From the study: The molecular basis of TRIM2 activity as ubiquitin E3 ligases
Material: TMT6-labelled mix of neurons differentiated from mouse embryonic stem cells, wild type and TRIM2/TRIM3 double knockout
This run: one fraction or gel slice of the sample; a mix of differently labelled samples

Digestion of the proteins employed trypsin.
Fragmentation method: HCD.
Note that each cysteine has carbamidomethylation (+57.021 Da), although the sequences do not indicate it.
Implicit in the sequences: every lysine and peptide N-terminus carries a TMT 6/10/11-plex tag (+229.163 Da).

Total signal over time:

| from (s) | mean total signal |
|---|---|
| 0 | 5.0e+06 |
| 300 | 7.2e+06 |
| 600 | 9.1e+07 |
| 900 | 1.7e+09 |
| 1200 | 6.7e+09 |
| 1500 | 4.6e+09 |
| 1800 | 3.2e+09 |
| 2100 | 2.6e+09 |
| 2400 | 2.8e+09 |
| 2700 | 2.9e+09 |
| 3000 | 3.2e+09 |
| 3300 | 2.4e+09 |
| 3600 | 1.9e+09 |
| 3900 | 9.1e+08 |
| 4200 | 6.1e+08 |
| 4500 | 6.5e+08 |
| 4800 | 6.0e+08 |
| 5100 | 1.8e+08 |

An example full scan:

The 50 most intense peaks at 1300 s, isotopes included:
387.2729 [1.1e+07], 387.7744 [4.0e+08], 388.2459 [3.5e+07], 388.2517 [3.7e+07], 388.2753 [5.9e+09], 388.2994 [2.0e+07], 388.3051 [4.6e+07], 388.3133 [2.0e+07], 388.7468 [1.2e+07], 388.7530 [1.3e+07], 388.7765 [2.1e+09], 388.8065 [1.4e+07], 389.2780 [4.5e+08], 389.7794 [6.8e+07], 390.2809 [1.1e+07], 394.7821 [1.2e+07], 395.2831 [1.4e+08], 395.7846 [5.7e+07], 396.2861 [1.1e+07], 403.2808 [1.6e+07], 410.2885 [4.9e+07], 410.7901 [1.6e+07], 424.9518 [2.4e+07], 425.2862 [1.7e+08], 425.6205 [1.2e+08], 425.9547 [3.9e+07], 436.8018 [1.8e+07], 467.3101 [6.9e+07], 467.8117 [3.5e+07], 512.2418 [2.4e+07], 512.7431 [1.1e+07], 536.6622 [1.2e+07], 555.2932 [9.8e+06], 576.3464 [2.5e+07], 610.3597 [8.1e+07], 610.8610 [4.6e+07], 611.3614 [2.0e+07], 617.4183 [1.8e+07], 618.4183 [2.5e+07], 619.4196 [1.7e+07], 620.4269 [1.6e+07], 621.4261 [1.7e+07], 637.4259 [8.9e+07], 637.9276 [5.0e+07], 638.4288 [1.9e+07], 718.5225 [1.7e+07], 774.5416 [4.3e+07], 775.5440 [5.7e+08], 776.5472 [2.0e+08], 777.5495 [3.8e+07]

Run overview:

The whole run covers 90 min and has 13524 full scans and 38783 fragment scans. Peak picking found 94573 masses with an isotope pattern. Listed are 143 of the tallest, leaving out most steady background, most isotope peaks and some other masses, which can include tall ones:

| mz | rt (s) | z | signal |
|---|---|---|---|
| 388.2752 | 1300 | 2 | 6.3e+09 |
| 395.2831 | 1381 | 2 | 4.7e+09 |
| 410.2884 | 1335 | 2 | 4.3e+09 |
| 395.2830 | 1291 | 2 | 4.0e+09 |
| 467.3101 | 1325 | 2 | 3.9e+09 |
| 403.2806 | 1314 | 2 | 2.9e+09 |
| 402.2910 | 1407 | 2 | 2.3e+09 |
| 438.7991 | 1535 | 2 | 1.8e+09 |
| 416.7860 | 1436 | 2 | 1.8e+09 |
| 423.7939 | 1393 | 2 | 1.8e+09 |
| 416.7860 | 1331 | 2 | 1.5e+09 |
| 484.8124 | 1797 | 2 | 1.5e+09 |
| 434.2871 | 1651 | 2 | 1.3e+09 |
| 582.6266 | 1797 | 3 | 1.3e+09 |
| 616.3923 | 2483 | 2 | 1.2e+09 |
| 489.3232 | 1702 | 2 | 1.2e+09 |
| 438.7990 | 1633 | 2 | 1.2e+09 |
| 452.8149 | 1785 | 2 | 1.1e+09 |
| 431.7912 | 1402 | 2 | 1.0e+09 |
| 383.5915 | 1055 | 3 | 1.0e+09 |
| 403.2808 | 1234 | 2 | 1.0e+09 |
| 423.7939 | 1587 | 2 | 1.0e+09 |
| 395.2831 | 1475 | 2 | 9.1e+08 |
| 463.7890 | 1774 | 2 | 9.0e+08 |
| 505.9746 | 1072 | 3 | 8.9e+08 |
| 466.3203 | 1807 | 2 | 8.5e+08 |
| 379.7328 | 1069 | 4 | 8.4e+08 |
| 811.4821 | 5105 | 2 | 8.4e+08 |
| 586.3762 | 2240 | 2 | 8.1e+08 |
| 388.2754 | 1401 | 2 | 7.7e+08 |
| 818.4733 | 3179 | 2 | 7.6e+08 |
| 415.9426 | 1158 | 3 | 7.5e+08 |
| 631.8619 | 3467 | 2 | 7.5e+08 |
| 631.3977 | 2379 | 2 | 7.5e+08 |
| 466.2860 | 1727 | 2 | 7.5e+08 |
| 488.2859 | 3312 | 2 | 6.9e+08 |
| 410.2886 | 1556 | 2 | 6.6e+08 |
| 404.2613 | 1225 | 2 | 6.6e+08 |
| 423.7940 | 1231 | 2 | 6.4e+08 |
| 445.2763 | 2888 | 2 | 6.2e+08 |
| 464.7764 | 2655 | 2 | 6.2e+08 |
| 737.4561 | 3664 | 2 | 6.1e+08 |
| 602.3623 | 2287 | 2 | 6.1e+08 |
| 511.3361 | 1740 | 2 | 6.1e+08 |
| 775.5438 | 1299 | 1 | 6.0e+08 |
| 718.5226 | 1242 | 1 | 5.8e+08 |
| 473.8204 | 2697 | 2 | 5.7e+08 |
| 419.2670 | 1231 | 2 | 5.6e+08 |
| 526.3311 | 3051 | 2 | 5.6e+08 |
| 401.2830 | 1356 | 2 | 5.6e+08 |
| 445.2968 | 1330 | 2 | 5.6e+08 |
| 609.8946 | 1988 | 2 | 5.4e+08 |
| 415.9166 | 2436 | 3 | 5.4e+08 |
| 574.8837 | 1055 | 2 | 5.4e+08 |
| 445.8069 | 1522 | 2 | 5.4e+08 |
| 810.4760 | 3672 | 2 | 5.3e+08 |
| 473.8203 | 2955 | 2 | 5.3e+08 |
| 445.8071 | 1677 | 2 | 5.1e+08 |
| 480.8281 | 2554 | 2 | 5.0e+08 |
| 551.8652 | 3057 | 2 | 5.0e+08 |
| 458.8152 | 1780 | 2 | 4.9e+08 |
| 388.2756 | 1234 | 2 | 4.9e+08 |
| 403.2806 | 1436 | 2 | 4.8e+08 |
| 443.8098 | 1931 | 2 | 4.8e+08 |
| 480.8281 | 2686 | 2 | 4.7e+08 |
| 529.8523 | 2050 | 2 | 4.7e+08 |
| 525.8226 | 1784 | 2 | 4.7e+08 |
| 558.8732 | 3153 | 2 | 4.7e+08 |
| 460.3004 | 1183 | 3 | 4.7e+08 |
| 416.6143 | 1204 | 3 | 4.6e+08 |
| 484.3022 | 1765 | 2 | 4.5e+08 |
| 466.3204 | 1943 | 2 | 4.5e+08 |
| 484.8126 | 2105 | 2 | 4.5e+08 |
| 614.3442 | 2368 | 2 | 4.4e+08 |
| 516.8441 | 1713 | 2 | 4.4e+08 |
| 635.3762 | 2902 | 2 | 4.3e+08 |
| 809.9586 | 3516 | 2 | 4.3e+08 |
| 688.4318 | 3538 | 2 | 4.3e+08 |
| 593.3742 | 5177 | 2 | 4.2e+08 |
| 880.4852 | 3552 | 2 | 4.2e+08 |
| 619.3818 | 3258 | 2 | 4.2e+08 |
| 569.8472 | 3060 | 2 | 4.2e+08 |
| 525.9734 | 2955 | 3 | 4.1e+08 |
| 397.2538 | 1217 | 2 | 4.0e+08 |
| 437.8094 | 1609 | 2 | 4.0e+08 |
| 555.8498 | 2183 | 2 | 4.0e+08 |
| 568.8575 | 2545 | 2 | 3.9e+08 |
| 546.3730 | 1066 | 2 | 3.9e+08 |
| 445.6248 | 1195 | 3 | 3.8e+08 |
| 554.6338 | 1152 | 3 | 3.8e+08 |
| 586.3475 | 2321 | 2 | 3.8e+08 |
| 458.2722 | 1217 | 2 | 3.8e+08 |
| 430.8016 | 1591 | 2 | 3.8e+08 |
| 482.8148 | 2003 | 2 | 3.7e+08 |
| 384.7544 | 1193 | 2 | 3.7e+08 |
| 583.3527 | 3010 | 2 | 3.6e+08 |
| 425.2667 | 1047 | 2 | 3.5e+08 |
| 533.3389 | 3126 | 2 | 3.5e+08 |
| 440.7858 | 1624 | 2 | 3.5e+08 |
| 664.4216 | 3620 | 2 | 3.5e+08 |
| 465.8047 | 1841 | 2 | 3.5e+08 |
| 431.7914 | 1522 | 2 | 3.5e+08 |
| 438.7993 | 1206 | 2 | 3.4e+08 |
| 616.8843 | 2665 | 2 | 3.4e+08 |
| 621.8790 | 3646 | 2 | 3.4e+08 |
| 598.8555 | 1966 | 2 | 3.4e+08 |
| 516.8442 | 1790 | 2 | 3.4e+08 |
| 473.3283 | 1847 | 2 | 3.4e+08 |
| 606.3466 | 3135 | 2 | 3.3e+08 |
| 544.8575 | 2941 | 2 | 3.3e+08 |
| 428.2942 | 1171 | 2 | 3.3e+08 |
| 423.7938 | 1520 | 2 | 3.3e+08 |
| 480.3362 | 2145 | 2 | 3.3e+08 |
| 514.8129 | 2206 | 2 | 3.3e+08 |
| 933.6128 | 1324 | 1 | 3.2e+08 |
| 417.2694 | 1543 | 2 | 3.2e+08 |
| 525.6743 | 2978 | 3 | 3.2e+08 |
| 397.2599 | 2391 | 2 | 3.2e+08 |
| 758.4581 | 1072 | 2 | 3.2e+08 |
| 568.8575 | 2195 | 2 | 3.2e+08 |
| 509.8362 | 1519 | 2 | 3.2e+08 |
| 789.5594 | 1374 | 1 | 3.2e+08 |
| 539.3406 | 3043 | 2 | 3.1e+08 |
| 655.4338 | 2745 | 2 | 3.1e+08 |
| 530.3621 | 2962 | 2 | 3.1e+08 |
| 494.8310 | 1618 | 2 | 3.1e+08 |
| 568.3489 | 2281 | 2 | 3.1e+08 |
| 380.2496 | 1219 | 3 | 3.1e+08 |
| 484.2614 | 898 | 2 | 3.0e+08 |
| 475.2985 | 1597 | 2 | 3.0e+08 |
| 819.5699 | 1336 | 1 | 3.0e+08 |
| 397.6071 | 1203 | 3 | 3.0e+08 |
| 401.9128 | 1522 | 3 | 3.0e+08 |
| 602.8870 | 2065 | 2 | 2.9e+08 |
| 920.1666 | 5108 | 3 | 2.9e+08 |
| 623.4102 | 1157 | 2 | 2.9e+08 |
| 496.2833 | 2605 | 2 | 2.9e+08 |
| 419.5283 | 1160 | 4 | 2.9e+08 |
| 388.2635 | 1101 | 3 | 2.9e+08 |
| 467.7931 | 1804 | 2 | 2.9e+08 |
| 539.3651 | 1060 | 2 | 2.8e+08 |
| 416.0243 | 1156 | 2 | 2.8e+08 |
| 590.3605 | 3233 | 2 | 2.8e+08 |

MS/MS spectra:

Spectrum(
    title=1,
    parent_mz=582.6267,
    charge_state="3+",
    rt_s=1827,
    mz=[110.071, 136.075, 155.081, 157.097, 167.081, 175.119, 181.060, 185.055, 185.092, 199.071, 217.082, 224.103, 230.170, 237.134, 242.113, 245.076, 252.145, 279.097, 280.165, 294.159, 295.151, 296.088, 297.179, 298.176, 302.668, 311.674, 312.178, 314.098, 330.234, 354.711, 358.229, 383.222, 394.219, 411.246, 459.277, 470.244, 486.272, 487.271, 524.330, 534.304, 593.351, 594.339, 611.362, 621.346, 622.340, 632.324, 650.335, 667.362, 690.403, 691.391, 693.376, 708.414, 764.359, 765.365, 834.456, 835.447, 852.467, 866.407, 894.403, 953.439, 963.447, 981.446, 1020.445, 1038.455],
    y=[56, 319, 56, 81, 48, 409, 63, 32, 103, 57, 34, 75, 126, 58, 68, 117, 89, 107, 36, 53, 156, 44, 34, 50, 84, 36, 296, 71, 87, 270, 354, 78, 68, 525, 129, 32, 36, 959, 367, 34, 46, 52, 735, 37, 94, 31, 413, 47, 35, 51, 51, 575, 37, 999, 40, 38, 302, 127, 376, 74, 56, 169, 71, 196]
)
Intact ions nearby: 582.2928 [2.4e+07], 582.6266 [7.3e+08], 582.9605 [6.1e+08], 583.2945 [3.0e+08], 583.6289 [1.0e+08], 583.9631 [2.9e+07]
First choice: QEYDESGPSIVHR
Probability correct: 0.99
Other possibilities: none close
Protein: Actin, cytoplasmic 1 (Actb, P60710) (or a close relative)
What each peak is: 110.071 -> Imm-H, 136.075 -> Imm-Y, 155.081 -> int GP, 157.097 -> int PS-CO, 167.081 -> int PS-H2O, 175.119 -> y1, 185.092 -> int PS, 199.071 -> int ES-H2O, 217.082 -> int ES, 224.103 -> int SGP-H2O, 230.170 -> whole tag, 237.134 -> int VH, 242.113 -> int SGP, 245.076 -> int DE, 279.097 -> int YD, 280.165 -> int PSI-H2O, 295.151 -> y2-NH3, 297.179 -> y5-H2O 2+, 298.176 -> int PSI, 312.178 -> y2, 330.234 -> a1, 354.711 -> y6 2+, 358.229 -> b1, 383.222 -> y7 2+, 394.219 -> y3-NH3, 411.246 -> y3, 459.277 -> a2, 470.244 -> b2-NH3, 487.271 -> b2, 524.330 -> y4, 534.304 -> int PSIVH, 593.351 -> y5-H2O, 594.339 -> y5-NH3, 611.362 -> y5, 622.340 -> a3, 632.324 -> b3-H2O, 650.335 -> b3, 690.403 -> y6-H2O, 691.391 -> y6-NH3, 708.414 -> y6, 765.365 -> b4, 834.456 -> y8-H2O, 835.447 -> y8-NH3, 852.467 -> y8, 866.407 -> a5, 894.403 -> b5, 1020.445 -> b7-H2O, 1038.455 -> b7

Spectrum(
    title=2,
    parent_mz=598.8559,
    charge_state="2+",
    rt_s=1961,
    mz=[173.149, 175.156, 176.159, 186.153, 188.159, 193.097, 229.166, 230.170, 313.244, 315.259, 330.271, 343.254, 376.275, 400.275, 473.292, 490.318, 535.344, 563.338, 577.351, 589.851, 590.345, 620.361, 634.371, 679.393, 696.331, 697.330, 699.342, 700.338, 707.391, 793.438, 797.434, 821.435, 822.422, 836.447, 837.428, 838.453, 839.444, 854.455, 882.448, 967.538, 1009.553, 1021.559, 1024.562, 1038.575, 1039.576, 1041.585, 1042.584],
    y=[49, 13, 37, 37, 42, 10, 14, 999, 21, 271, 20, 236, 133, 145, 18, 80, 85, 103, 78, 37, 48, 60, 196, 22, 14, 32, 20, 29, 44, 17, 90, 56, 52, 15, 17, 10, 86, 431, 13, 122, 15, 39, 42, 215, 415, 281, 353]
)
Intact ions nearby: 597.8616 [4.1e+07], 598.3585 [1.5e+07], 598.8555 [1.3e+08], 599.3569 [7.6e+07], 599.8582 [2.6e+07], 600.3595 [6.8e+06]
First choice: IGYGSNK
Probability correct: 0.99
Other possibilities: none close
Protein: Large ribosomal subunit protein eL32 (Rpl32, P62911)
What each peak is: 230.170 -> whole tag, 315.259 -> a1, 343.254 -> b1, 376.275 -> y1, 400.275 -> b2, 473.292 -> y2-NH3, 490.318 -> y2, 535.344 -> a3, 563.338 -> b3, 577.351 -> y3, 589.851 -> precursor-H2O 2+, 590.345 -> precursor-NH3 2+, 620.361 -> b4, 634.371 -> y4, 679.393 -> a5, 707.391 -> b5, 793.438 -> a6, 797.434 -> y5, 821.435 -> b6, 836.447 -> y6-H2O, 837.428 -> y6-NH3, 854.455 -> y6

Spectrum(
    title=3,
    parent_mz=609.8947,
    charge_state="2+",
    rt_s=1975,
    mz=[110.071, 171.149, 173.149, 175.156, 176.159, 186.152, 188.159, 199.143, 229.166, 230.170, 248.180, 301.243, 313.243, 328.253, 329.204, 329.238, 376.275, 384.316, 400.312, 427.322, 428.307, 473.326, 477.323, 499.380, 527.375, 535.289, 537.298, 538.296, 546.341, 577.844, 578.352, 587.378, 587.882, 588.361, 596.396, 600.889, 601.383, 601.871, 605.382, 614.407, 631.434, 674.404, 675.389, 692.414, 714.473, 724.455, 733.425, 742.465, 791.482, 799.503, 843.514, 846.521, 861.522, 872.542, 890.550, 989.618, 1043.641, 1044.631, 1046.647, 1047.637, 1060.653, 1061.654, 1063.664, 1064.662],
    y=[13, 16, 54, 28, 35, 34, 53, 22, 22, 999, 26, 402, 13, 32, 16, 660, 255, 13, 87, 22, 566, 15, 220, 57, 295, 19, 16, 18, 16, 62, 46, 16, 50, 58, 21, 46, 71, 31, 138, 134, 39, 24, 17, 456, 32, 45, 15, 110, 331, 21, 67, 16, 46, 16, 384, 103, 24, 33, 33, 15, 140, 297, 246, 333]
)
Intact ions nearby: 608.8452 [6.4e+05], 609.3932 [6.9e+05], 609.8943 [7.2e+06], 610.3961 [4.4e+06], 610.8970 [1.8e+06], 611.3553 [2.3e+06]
First choice: VVVSQTK
Probability correct: 0.99
Other possibilities: none close
Protein: Nucleolin (Ncl, P09405)
What each peak is: 171.149 -> int VV-CO, 199.143 -> int VV, 230.170 -> whole tag, 301.243 -> a1, 329.238 -> b1, 376.275 -> y1, 400.312 -> a2, 428.307 -> b2, 477.323 -> y2, 499.380 -> a3, 527.375 -> b3, 588.361 -> y3-NH3, 596.396 -> b4-H2O, 600.889 -> precursor-H2O 2+, 601.383 -> precursor-NH3 2+, 605.382 -> y3, 614.407 -> b4, 674.404 -> y4-H2O, 675.389 -> y4-NH3, 692.414 -> y4, 714.473 -> a5, 724.455 -> b5-H2O, 742.465 -> b5, 791.482 -> y5, 843.514 -> b6, 872.542 -> y6-H2O, 890.550 -> y6

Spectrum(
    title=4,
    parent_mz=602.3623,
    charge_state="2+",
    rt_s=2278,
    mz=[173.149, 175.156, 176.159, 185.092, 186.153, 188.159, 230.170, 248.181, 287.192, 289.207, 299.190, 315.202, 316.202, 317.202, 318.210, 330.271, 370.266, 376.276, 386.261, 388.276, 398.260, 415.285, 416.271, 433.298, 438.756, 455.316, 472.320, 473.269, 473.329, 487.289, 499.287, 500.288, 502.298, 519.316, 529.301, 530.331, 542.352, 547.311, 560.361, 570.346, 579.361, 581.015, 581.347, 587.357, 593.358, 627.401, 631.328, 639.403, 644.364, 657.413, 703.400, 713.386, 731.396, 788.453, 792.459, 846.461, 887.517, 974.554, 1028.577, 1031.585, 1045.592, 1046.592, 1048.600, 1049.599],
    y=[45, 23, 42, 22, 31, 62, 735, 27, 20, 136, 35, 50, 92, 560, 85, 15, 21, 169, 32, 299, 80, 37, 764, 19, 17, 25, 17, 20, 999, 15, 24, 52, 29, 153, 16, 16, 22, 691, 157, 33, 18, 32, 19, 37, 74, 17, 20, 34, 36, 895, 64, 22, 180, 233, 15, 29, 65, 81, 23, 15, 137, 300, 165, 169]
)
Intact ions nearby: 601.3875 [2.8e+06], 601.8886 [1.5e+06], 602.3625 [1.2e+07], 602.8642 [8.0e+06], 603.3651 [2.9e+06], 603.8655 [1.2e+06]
First choice: SVMPSPK
Probability correct: 0.99
Other possibilities: none close
Protein: Tubulin beta-2B chain (Tubb2b, Q9CWF2) (or a close relative)
What each peak is: 185.092 -> int PS, 230.170 -> whole tag, 289.207 -> a1, 317.202 -> b1, 376.276 -> y1, 388.276 -> a2, 398.260 -> b2-H2O, 416.271 -> b2, 455.316 -> y2-H2O, 473.329 -> y2, 519.316 -> a3, 529.301 -> b3-H2O, 542.352 -> y3-H2O, 547.311 -> b3, 560.361 -> y3, 593.358 -> precursor-H2O 2+, 639.403 -> y4-H2O, 644.364 -> b4, 657.413 -> y4, 703.400 -> a5, 713.386 -> b5-H2O, 731.396 -> b5, 788.453 -> y5, 887.517 -> y6

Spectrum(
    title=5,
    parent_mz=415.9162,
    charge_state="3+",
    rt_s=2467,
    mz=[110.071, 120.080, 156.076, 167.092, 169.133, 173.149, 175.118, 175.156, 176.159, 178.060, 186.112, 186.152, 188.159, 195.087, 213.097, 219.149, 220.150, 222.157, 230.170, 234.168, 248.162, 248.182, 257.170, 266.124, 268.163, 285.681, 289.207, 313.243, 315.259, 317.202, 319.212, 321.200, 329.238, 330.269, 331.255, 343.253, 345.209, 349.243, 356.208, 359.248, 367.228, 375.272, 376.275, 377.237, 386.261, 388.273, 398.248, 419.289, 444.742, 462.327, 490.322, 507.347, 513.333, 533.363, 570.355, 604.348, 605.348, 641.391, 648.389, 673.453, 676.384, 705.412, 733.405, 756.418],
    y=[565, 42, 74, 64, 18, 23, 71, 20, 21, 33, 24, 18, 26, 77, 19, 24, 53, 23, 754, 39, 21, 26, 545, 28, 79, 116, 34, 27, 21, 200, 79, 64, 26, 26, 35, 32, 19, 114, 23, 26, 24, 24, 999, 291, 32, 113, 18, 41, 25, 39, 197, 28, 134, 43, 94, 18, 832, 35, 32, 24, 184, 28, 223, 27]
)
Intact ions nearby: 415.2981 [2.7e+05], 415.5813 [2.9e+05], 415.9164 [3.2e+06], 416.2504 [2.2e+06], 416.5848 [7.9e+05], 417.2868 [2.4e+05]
First choice: FLDAGHK
Probability correct: 0.99
Other possibilities: none close
Protein: Protein disulfide-isomerase A3 (Pdia3, P27773)
What each peak is: 110.071 -> Imm-H, 120.080 -> Imm-F, 167.092 -> int GH-CO, 195.087 -> int GH, 230.170 -> whole tag, 257.170 -> y2 2+, 266.124 -> int AGH, 285.681 -> y3 2+, 321.200 -> y4 2+, 349.243 -> a1, 359.248 -> y1-NH3, 376.275 -> y1, 377.237 -> b1, 462.327 -> a2, 490.322 -> b2, 513.333 -> y2, 570.355 -> y3, 605.348 -> b3, 641.391 -> y4, 648.389 -> a4, 676.384 -> b4, 705.412 -> a5, 733.405 -> b5, 756.418 -> y5

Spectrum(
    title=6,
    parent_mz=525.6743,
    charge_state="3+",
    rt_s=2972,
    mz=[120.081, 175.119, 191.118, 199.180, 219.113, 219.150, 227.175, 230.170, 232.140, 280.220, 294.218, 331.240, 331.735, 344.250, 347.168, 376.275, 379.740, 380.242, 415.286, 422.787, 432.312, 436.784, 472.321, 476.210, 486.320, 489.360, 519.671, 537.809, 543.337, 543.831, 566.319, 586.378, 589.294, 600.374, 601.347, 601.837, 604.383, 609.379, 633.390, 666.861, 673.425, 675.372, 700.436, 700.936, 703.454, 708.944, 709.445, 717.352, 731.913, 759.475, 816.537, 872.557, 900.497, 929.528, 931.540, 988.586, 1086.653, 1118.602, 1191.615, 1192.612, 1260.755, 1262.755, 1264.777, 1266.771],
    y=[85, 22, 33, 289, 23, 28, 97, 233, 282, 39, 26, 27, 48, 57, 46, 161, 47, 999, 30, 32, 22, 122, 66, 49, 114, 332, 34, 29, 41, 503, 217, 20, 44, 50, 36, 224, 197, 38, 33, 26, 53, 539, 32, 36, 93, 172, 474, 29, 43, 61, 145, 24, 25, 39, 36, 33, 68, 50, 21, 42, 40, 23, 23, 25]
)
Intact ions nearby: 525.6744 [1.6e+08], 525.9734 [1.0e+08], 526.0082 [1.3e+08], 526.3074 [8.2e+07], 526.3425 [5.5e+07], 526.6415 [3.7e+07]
First choice: KGDIVDIK
Probability correct: 0.99
Other possibilities: none close
Protein: Large ribosomal subunit protein eL21 (Rpl21, O09167)
What each peak is: 230.170 -> whole tag, 294.218 -> b1 2+, 376.275 -> y1, 380.242 -> b3 2+, 436.784 -> b4 2+, 486.320 -> b5 2+, 489.360 -> y2, 519.671 -> precursor-H2O 3+, 543.831 -> b6 2+, 586.378 -> y3-H2O, 600.374 -> b7 2+, 604.383 -> y3, 703.454 -> y4, 759.475 -> b3, 816.537 -> y5, 872.557 -> b4, 988.586 -> y7, 1086.653 -> b6

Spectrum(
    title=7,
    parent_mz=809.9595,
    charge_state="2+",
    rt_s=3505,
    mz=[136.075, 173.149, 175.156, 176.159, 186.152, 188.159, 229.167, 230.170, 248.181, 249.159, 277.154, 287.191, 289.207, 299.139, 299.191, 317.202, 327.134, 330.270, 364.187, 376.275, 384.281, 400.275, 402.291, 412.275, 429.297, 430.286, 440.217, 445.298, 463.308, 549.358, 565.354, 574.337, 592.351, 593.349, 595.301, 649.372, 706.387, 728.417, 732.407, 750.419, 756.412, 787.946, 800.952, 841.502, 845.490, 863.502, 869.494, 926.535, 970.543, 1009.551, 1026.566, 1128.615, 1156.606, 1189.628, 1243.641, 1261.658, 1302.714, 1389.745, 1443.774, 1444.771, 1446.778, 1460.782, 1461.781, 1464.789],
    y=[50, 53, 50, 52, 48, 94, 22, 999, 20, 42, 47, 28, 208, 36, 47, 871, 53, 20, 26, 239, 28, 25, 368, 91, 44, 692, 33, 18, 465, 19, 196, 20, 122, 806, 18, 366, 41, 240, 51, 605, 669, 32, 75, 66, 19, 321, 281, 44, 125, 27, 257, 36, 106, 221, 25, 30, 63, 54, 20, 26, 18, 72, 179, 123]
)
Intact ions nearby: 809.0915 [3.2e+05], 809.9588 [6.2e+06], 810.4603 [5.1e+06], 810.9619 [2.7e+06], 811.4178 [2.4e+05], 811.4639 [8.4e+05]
First choice: SIYYITGESK
Probability correct: 0.99
Other possibilities: none close
Protein: Heat shock protein HSP 90-beta (Hsp90ab1, P11499) (or a close relative)
What each peak is: 136.075 -> Imm-Y, 230.170 -> whole tag, 249.159 -> int IY-CO, 277.154 -> int IY, 289.207 -> a1, 299.139 -> int YY-CO, 317.202 -> b1, 327.134 -> int YY, 376.275 -> y1, 402.291 -> a2, 412.275 -> b2-H2O, 430.286 -> b2, 440.217 -> int IYY, 445.298 -> y2-H2O, 463.308 -> y2, 565.354 -> a3, 574.337 -> y3-H2O, 592.351 -> y3, 593.349 -> b3, 649.372 -> y4, 728.417 -> a4, 732.407 -> y5-H2O, 750.419 -> y5, 756.412 -> b4, 800.952 -> precursor-H2O 2+, 841.502 -> a5, 845.490 -> y6-H2O, 863.502 -> y6, 869.494 -> b5, 970.543 -> b6, 1009.551 -> b7-H2O, 1026.566 -> y7, 1128.615 -> a8, 1156.606 -> b8, 1189.628 -> y8, 1243.641 -> b9, 1302.714 -> y9

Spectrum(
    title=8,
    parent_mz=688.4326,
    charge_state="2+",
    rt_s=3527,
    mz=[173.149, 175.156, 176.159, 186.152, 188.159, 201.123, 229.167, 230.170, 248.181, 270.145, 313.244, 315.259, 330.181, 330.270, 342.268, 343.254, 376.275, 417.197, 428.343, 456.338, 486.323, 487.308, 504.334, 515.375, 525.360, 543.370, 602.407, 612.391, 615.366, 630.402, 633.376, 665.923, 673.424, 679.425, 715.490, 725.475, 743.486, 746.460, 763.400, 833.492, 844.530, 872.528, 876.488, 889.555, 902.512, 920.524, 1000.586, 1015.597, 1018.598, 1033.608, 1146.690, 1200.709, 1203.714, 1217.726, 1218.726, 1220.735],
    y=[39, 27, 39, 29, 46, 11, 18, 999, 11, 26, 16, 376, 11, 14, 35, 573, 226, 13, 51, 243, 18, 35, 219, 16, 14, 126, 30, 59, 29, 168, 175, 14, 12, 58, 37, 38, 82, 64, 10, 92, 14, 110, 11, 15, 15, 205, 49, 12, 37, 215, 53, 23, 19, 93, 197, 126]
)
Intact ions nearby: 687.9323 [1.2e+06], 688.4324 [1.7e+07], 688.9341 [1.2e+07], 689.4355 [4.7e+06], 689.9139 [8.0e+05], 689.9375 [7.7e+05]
First choice: IISSIEQK
Probability correct: 0.99
Other possibilities: none close
Protein: 14-3-3 protein epsilon (Ywhae, P62259)
What each peak is: 201.123 -> int IS, 230.170 -> whole tag, 315.259 -> a1, 343.254 -> b1, 376.275 -> y1, 417.197 -> int SSIE, 428.343 -> a2, 456.338 -> b2, 486.323 -> y2-H2O, 487.308 -> y2-NH3, 504.334 -> y2, 515.375 -> a3, 525.360 -> b3-H2O, 543.370 -> b3, 602.407 -> a4, 612.391 -> b4-H2O, 615.366 -> y3-H2O, 630.402 -> b4, 633.376 -> y3, 679.425 -> precursor-H2O 2+, 715.490 -> a5, 725.475 -> b5-H2O, 743.486 -> b5, 746.460 -> y4, 833.492 -> y5, 844.530 -> a6, 872.528 -> b6, 902.512 -> y6-H2O, 920.524 -> y6, 1000.586 -> b7, 1015.597 -> y7-H2O, 1033.608 -> y7

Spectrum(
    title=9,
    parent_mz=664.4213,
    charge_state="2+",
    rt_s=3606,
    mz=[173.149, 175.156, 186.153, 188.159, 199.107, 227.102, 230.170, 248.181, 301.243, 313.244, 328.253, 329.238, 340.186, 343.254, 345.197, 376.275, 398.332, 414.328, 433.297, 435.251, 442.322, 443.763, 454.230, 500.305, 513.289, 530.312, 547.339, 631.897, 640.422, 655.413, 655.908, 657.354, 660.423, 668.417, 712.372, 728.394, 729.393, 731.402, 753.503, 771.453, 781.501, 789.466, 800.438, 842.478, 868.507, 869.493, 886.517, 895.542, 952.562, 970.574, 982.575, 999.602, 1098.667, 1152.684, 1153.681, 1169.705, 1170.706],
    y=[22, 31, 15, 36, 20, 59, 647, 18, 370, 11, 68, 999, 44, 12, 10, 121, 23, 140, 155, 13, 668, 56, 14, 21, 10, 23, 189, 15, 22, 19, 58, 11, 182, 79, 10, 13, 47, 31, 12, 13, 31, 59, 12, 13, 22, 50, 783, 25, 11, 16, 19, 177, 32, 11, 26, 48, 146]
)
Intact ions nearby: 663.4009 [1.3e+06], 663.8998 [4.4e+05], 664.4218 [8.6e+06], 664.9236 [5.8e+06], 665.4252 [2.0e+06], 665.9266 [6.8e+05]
First choice: VIPELNGK
Probability correct: 0.99
Other possibilities: none close
Protein: Glyceraldehyde-3-phosphate dehydrogenase (Gapdh, P16858)
What each peak is: 199.107 -> int PE-CO, 227.102 -> int PE, 230.170 -> whole tag, 301.243 -> a1, 329.238 -> b1, 340.186 -> int IPE, 376.275 -> y1, 414.328 -> a2, 433.297 -> y2, 435.251 -> y6-NH3 2+, 442.322 -> b2, 443.763 -> y6 2+, 454.230 -> int PELN, 500.305 -> y7 2+, 530.312 -> y3-NH3, 547.339 -> y3, 640.422 -> a4, 655.413 -> precursor-H2O 2+, 655.908 -> precursor-NH3 2+, 660.423 -> y4, 668.417 -> b4, 753.503 -> a5, 771.453 -> y5-H2O, 781.501 -> b5, 789.466 -> y5, 868.507 -> y6-H2O, 869.493 -> y6-NH3, 886.517 -> y6, 895.542 -> b6, 952.562 -> b7, 982.575 -> y7-NH3, 999.602 -> y7

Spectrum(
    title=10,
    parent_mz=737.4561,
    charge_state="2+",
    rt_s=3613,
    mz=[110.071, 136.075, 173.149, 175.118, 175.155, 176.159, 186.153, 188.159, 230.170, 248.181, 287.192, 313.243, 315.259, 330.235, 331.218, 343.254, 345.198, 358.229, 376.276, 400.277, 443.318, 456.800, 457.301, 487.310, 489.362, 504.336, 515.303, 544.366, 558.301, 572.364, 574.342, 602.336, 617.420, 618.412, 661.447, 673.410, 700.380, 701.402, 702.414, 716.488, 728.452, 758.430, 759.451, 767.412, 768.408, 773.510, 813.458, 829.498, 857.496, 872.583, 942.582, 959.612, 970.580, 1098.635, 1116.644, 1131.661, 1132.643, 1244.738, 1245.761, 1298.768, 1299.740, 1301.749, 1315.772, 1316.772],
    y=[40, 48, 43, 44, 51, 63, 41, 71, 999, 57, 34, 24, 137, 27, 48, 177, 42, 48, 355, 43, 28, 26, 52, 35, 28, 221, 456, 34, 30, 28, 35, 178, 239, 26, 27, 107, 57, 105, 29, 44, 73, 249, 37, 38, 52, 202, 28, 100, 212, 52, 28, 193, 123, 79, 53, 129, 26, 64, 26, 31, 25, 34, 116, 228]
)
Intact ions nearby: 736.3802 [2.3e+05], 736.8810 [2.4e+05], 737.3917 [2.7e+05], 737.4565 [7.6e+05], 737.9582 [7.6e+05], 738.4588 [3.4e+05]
First choice: LGDSVGVLQK
Probability correct: 0.99
Other possibilities: none close
Protein: Protein phosphatase Slingshot homolog 2 (Ssh2, Q5SW75)
What each peak is: 230.170 -> whole tag, 315.259 -> a1, 343.254 -> b1, 376.276 -> y1, 400.277 -> b2, 487.310 -> a3, 504.336 -> y2, 515.303 -> b3, 574.342 -> a4, 602.336 -> b4, 617.420 -> y3, 673.410 -> a5, 701.402 -> b5, 716.488 -> y4, 728.452 -> precursor-H2O 2+, 758.430 -> b6, 773.510 -> y5, 829.498 -> a7, 857.496 -> b7, 872.583 -> y6, 942.582 -> y7-NH3, 959.612 -> y7, 970.580 -> b8, 1098.635 -> b9, 1131.661 -> y9

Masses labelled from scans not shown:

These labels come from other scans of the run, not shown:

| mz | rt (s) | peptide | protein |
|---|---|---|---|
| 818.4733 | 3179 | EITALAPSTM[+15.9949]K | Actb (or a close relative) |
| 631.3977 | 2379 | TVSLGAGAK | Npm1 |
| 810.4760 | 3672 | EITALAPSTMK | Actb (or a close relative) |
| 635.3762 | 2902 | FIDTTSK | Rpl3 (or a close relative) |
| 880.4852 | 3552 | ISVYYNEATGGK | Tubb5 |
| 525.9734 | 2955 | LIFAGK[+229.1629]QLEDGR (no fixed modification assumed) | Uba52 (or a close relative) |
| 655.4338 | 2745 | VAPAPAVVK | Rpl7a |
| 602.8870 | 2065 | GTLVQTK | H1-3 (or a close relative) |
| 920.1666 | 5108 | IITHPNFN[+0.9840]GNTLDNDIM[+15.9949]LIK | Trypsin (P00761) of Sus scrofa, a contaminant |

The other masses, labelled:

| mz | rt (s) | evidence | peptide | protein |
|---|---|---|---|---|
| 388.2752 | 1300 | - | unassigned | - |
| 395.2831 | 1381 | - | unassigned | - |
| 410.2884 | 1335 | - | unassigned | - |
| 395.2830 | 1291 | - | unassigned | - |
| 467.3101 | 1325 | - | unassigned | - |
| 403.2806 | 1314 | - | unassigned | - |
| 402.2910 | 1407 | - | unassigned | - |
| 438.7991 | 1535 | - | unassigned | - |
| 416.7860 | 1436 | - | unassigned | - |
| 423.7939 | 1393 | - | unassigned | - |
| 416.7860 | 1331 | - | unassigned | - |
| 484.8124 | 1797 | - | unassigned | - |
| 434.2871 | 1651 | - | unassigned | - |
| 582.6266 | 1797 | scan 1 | QEYDESGPSIVHR | Actb (or a close relative) |
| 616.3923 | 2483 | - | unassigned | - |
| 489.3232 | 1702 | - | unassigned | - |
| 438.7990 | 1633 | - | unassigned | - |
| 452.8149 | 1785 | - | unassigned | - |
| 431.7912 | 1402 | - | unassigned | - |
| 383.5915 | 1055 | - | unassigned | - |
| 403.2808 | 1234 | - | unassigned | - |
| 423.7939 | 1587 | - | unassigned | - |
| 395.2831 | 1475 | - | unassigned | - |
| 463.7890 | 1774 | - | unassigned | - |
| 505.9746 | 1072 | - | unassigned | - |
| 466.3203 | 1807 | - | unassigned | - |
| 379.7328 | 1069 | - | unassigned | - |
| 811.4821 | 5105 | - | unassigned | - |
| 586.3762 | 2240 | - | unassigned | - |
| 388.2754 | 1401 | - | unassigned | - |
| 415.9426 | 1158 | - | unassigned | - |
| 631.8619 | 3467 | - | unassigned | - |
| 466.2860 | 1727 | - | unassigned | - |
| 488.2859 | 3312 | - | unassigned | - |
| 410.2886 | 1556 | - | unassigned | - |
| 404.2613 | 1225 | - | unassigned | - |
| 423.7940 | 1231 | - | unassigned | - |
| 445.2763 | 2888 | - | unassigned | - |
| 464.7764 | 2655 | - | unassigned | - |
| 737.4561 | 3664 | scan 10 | LGDSVGVLQK | Ssh2 |
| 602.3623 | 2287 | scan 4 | SVMPSPK | Tubb2b (or a close relative) |
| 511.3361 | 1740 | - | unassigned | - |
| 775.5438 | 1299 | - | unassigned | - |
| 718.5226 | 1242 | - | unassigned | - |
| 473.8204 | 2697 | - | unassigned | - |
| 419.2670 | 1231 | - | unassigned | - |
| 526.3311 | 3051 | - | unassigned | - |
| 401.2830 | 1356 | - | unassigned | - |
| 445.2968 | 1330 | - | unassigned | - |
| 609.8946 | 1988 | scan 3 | VVVSQTK | Ncl |
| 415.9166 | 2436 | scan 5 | FLDAGHK | Pdia3 |
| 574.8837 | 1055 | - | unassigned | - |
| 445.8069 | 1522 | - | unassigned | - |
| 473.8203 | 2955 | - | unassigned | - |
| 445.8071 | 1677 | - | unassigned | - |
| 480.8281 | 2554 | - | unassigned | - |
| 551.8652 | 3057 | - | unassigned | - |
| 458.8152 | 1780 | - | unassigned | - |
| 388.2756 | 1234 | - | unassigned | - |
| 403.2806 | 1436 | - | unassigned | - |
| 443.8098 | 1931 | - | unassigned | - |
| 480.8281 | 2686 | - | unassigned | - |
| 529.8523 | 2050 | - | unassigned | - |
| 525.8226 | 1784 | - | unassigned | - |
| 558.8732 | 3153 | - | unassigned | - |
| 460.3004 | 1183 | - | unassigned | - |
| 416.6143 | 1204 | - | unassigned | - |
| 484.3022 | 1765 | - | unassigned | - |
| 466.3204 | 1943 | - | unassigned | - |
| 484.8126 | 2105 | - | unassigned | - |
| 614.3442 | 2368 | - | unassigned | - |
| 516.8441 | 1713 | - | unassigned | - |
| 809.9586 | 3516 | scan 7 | SIYYITGESK | Hsp90ab1 (or a close relative) |
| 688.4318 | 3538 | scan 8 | IISSIEQK | Ywhae |
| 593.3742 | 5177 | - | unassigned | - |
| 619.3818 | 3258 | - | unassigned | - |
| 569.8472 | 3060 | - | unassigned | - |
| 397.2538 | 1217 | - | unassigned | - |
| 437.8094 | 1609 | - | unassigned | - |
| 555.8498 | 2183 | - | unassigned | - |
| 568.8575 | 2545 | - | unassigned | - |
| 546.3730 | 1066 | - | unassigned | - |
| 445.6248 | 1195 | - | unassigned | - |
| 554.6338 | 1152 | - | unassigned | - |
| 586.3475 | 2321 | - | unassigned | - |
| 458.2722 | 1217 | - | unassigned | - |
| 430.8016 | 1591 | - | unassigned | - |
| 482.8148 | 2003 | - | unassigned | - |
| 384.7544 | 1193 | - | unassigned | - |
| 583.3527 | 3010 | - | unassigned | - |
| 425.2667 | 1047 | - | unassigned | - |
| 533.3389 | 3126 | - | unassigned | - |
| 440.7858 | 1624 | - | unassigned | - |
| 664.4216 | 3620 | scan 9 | VIPELNGK | Gapdh |
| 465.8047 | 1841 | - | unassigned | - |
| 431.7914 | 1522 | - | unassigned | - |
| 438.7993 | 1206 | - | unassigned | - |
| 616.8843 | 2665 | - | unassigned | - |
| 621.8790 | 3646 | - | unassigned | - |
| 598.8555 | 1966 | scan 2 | IGYGSNK | Rpl32 |
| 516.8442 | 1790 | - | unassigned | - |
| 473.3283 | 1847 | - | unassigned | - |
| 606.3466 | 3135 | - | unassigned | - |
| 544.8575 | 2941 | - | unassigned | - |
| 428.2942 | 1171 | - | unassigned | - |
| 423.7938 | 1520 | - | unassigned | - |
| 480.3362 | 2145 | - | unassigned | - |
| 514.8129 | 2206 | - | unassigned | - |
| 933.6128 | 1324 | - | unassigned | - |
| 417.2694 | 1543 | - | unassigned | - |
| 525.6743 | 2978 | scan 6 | KGDIVDIK | Rpl21 |
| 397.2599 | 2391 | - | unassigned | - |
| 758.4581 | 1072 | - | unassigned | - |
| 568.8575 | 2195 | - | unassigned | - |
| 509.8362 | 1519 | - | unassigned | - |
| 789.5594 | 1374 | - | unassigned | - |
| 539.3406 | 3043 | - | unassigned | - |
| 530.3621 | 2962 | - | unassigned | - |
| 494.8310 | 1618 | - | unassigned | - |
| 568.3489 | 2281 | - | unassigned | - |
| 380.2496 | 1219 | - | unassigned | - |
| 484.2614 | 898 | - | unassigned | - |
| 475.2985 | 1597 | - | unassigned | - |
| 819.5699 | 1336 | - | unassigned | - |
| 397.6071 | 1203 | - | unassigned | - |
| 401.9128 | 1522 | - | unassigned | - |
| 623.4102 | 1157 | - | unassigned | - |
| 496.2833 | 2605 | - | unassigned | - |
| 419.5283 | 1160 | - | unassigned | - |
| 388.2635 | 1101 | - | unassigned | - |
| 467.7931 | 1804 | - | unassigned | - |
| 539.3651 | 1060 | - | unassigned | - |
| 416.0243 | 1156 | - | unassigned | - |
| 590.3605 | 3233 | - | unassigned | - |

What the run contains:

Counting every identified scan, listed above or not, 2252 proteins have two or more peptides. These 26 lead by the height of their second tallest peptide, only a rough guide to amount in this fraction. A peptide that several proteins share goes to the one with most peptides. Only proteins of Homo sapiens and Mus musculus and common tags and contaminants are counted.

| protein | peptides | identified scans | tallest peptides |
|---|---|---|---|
| Actin, cytoplasmic 1 (Actb, P60710) | 25 | 57 | 1.3e+09 7.6e+08 5.1e+08 |
| Elongation factor 1-alpha 1 (Eef1a1, P10126) (or a close relative) | 17 | 23 | 1.1e+09 2.7e+08 1.6e+08 |
| Glyceraldehyde-3-phosphate dehydrogenase (Gapdh, P16858) | 17 | 34 | 3.5e+08 2.5e+08 1.5e+08 |
| Nucleolin (Ncl, P09405) | 16 | 19 | 5.4e+08 2.5e+08 8.9e+07 |
| Albumin (ALB, P02769, Bos taurus), a common contaminant | 61 | 89 | 4.7e+08 2.3e+08 2.3e+08 |
| Heat shock cognate 71 kDa protein (Hspa8, P63017) | 28 | 43 | 2.8e+08 2.3e+08 2.2e+08 |
| Heterogeneous nuclear ribonucleoprotein D0 (Hnrnpd, Q60668) | 8 | 10 | 2.5e+08 2.2e+08 3.9e+07 |
| Prohibitin-2 (Phb2, O35129) | 10 | 11 | 2.0e+08 1.7e+08 2.4e+07 |
| Heterochromatin protein 1-binding protein 3 (Hp1bp3, Q3TEA8) | 11 | 12 | 2.4e+08 1.6e+08 7.4e+07 |
| Tubulin alpha-1A chain (Tuba1a, P68369) (or a close relative) | 29 | 50 | 4.2e+08 1.5e+08 5.7e+07 |
| Trypsin (P00761, Sus scrofa), a common contaminant | 10 | 23 | 2.9e+08 1.4e+08 2.2e+07 |
| Nucleophosmin (Npm1, Q61937) | 11 | 15 | 7.5e+08 1.4e+08 9.2e+06 |
| Heterogeneous nuclear ribonucleoprotein U-like protein 2 (Hnrnpul2, Q00PI9) | 11 | 13 | 1.4e+08 1.1e+08 2.2e+07 |
| Small ribosomal subunit protein uS5 (Rps2, P25444) | 7 | 8 | 1.7e+08 1.1e+08 2.7e+07 |
| Dihydropyrimidinase-related protein 1 (Crmp1, P97427) | 10 | 13 | 1.8e+08 1.0e+08 5.3e+06 |
| ADP/ATP translocase 1 (Slc25a4, P48962) | 10 | 12 | 2.6e+08 1.0e+08 3.6e+07 |
| T-complex protein 1 subunit zeta (Cct6a, P80317) | 11 | 16 | 1.7e+08 9.5e+07 5.3e+07 |
| Histone H4 (H4c1, P62806) | 8 | 13 | 1.2e+08 9.5e+07 5.8e+07 |
| Alpha-enolase (Eno1, P17182) | 7 | 13 | 2.6e+08 9.3e+07 5.5e+07 |
| Filamin-A (Flna, Q8BTM8) | 15 | 15 | 1.3e+08 9.2e+07 3.3e+07 |
| 60 kDa heat shock protein, mitochondrial (Hspd1, P63038) | 15 | 20 | 1.1e+08 8.7e+07 4.2e+07 |
| Elongation factor 1-gamma (Eef1g, Q9D8N0) | 9 | 13 | 1.6e+08 8.5e+07 7.3e+06 |
| Lamin-B1 (Lmnb1, P14733) | 19 | 27 | 1.3e+08 8.4e+07 5.1e+07 |
| ATP-citrate synthase (Acly, Q91V92) | 12 | 13 | 1.2e+08 8.0e+07 1.9e+07 |
| Ubiquitin-ribosomal protein eL40 fusion protein (Uba52, P62984) (or a close relative) | 4 | 5 | 4.1e+08 8.0e+07 3.0e+06 |
| Heterogeneous nuclear ribonucleoprotein A1 (Hnrnpa1, P49312) | 11 | 13 | 1.4e+08 7.6e+07 4.6e+07 |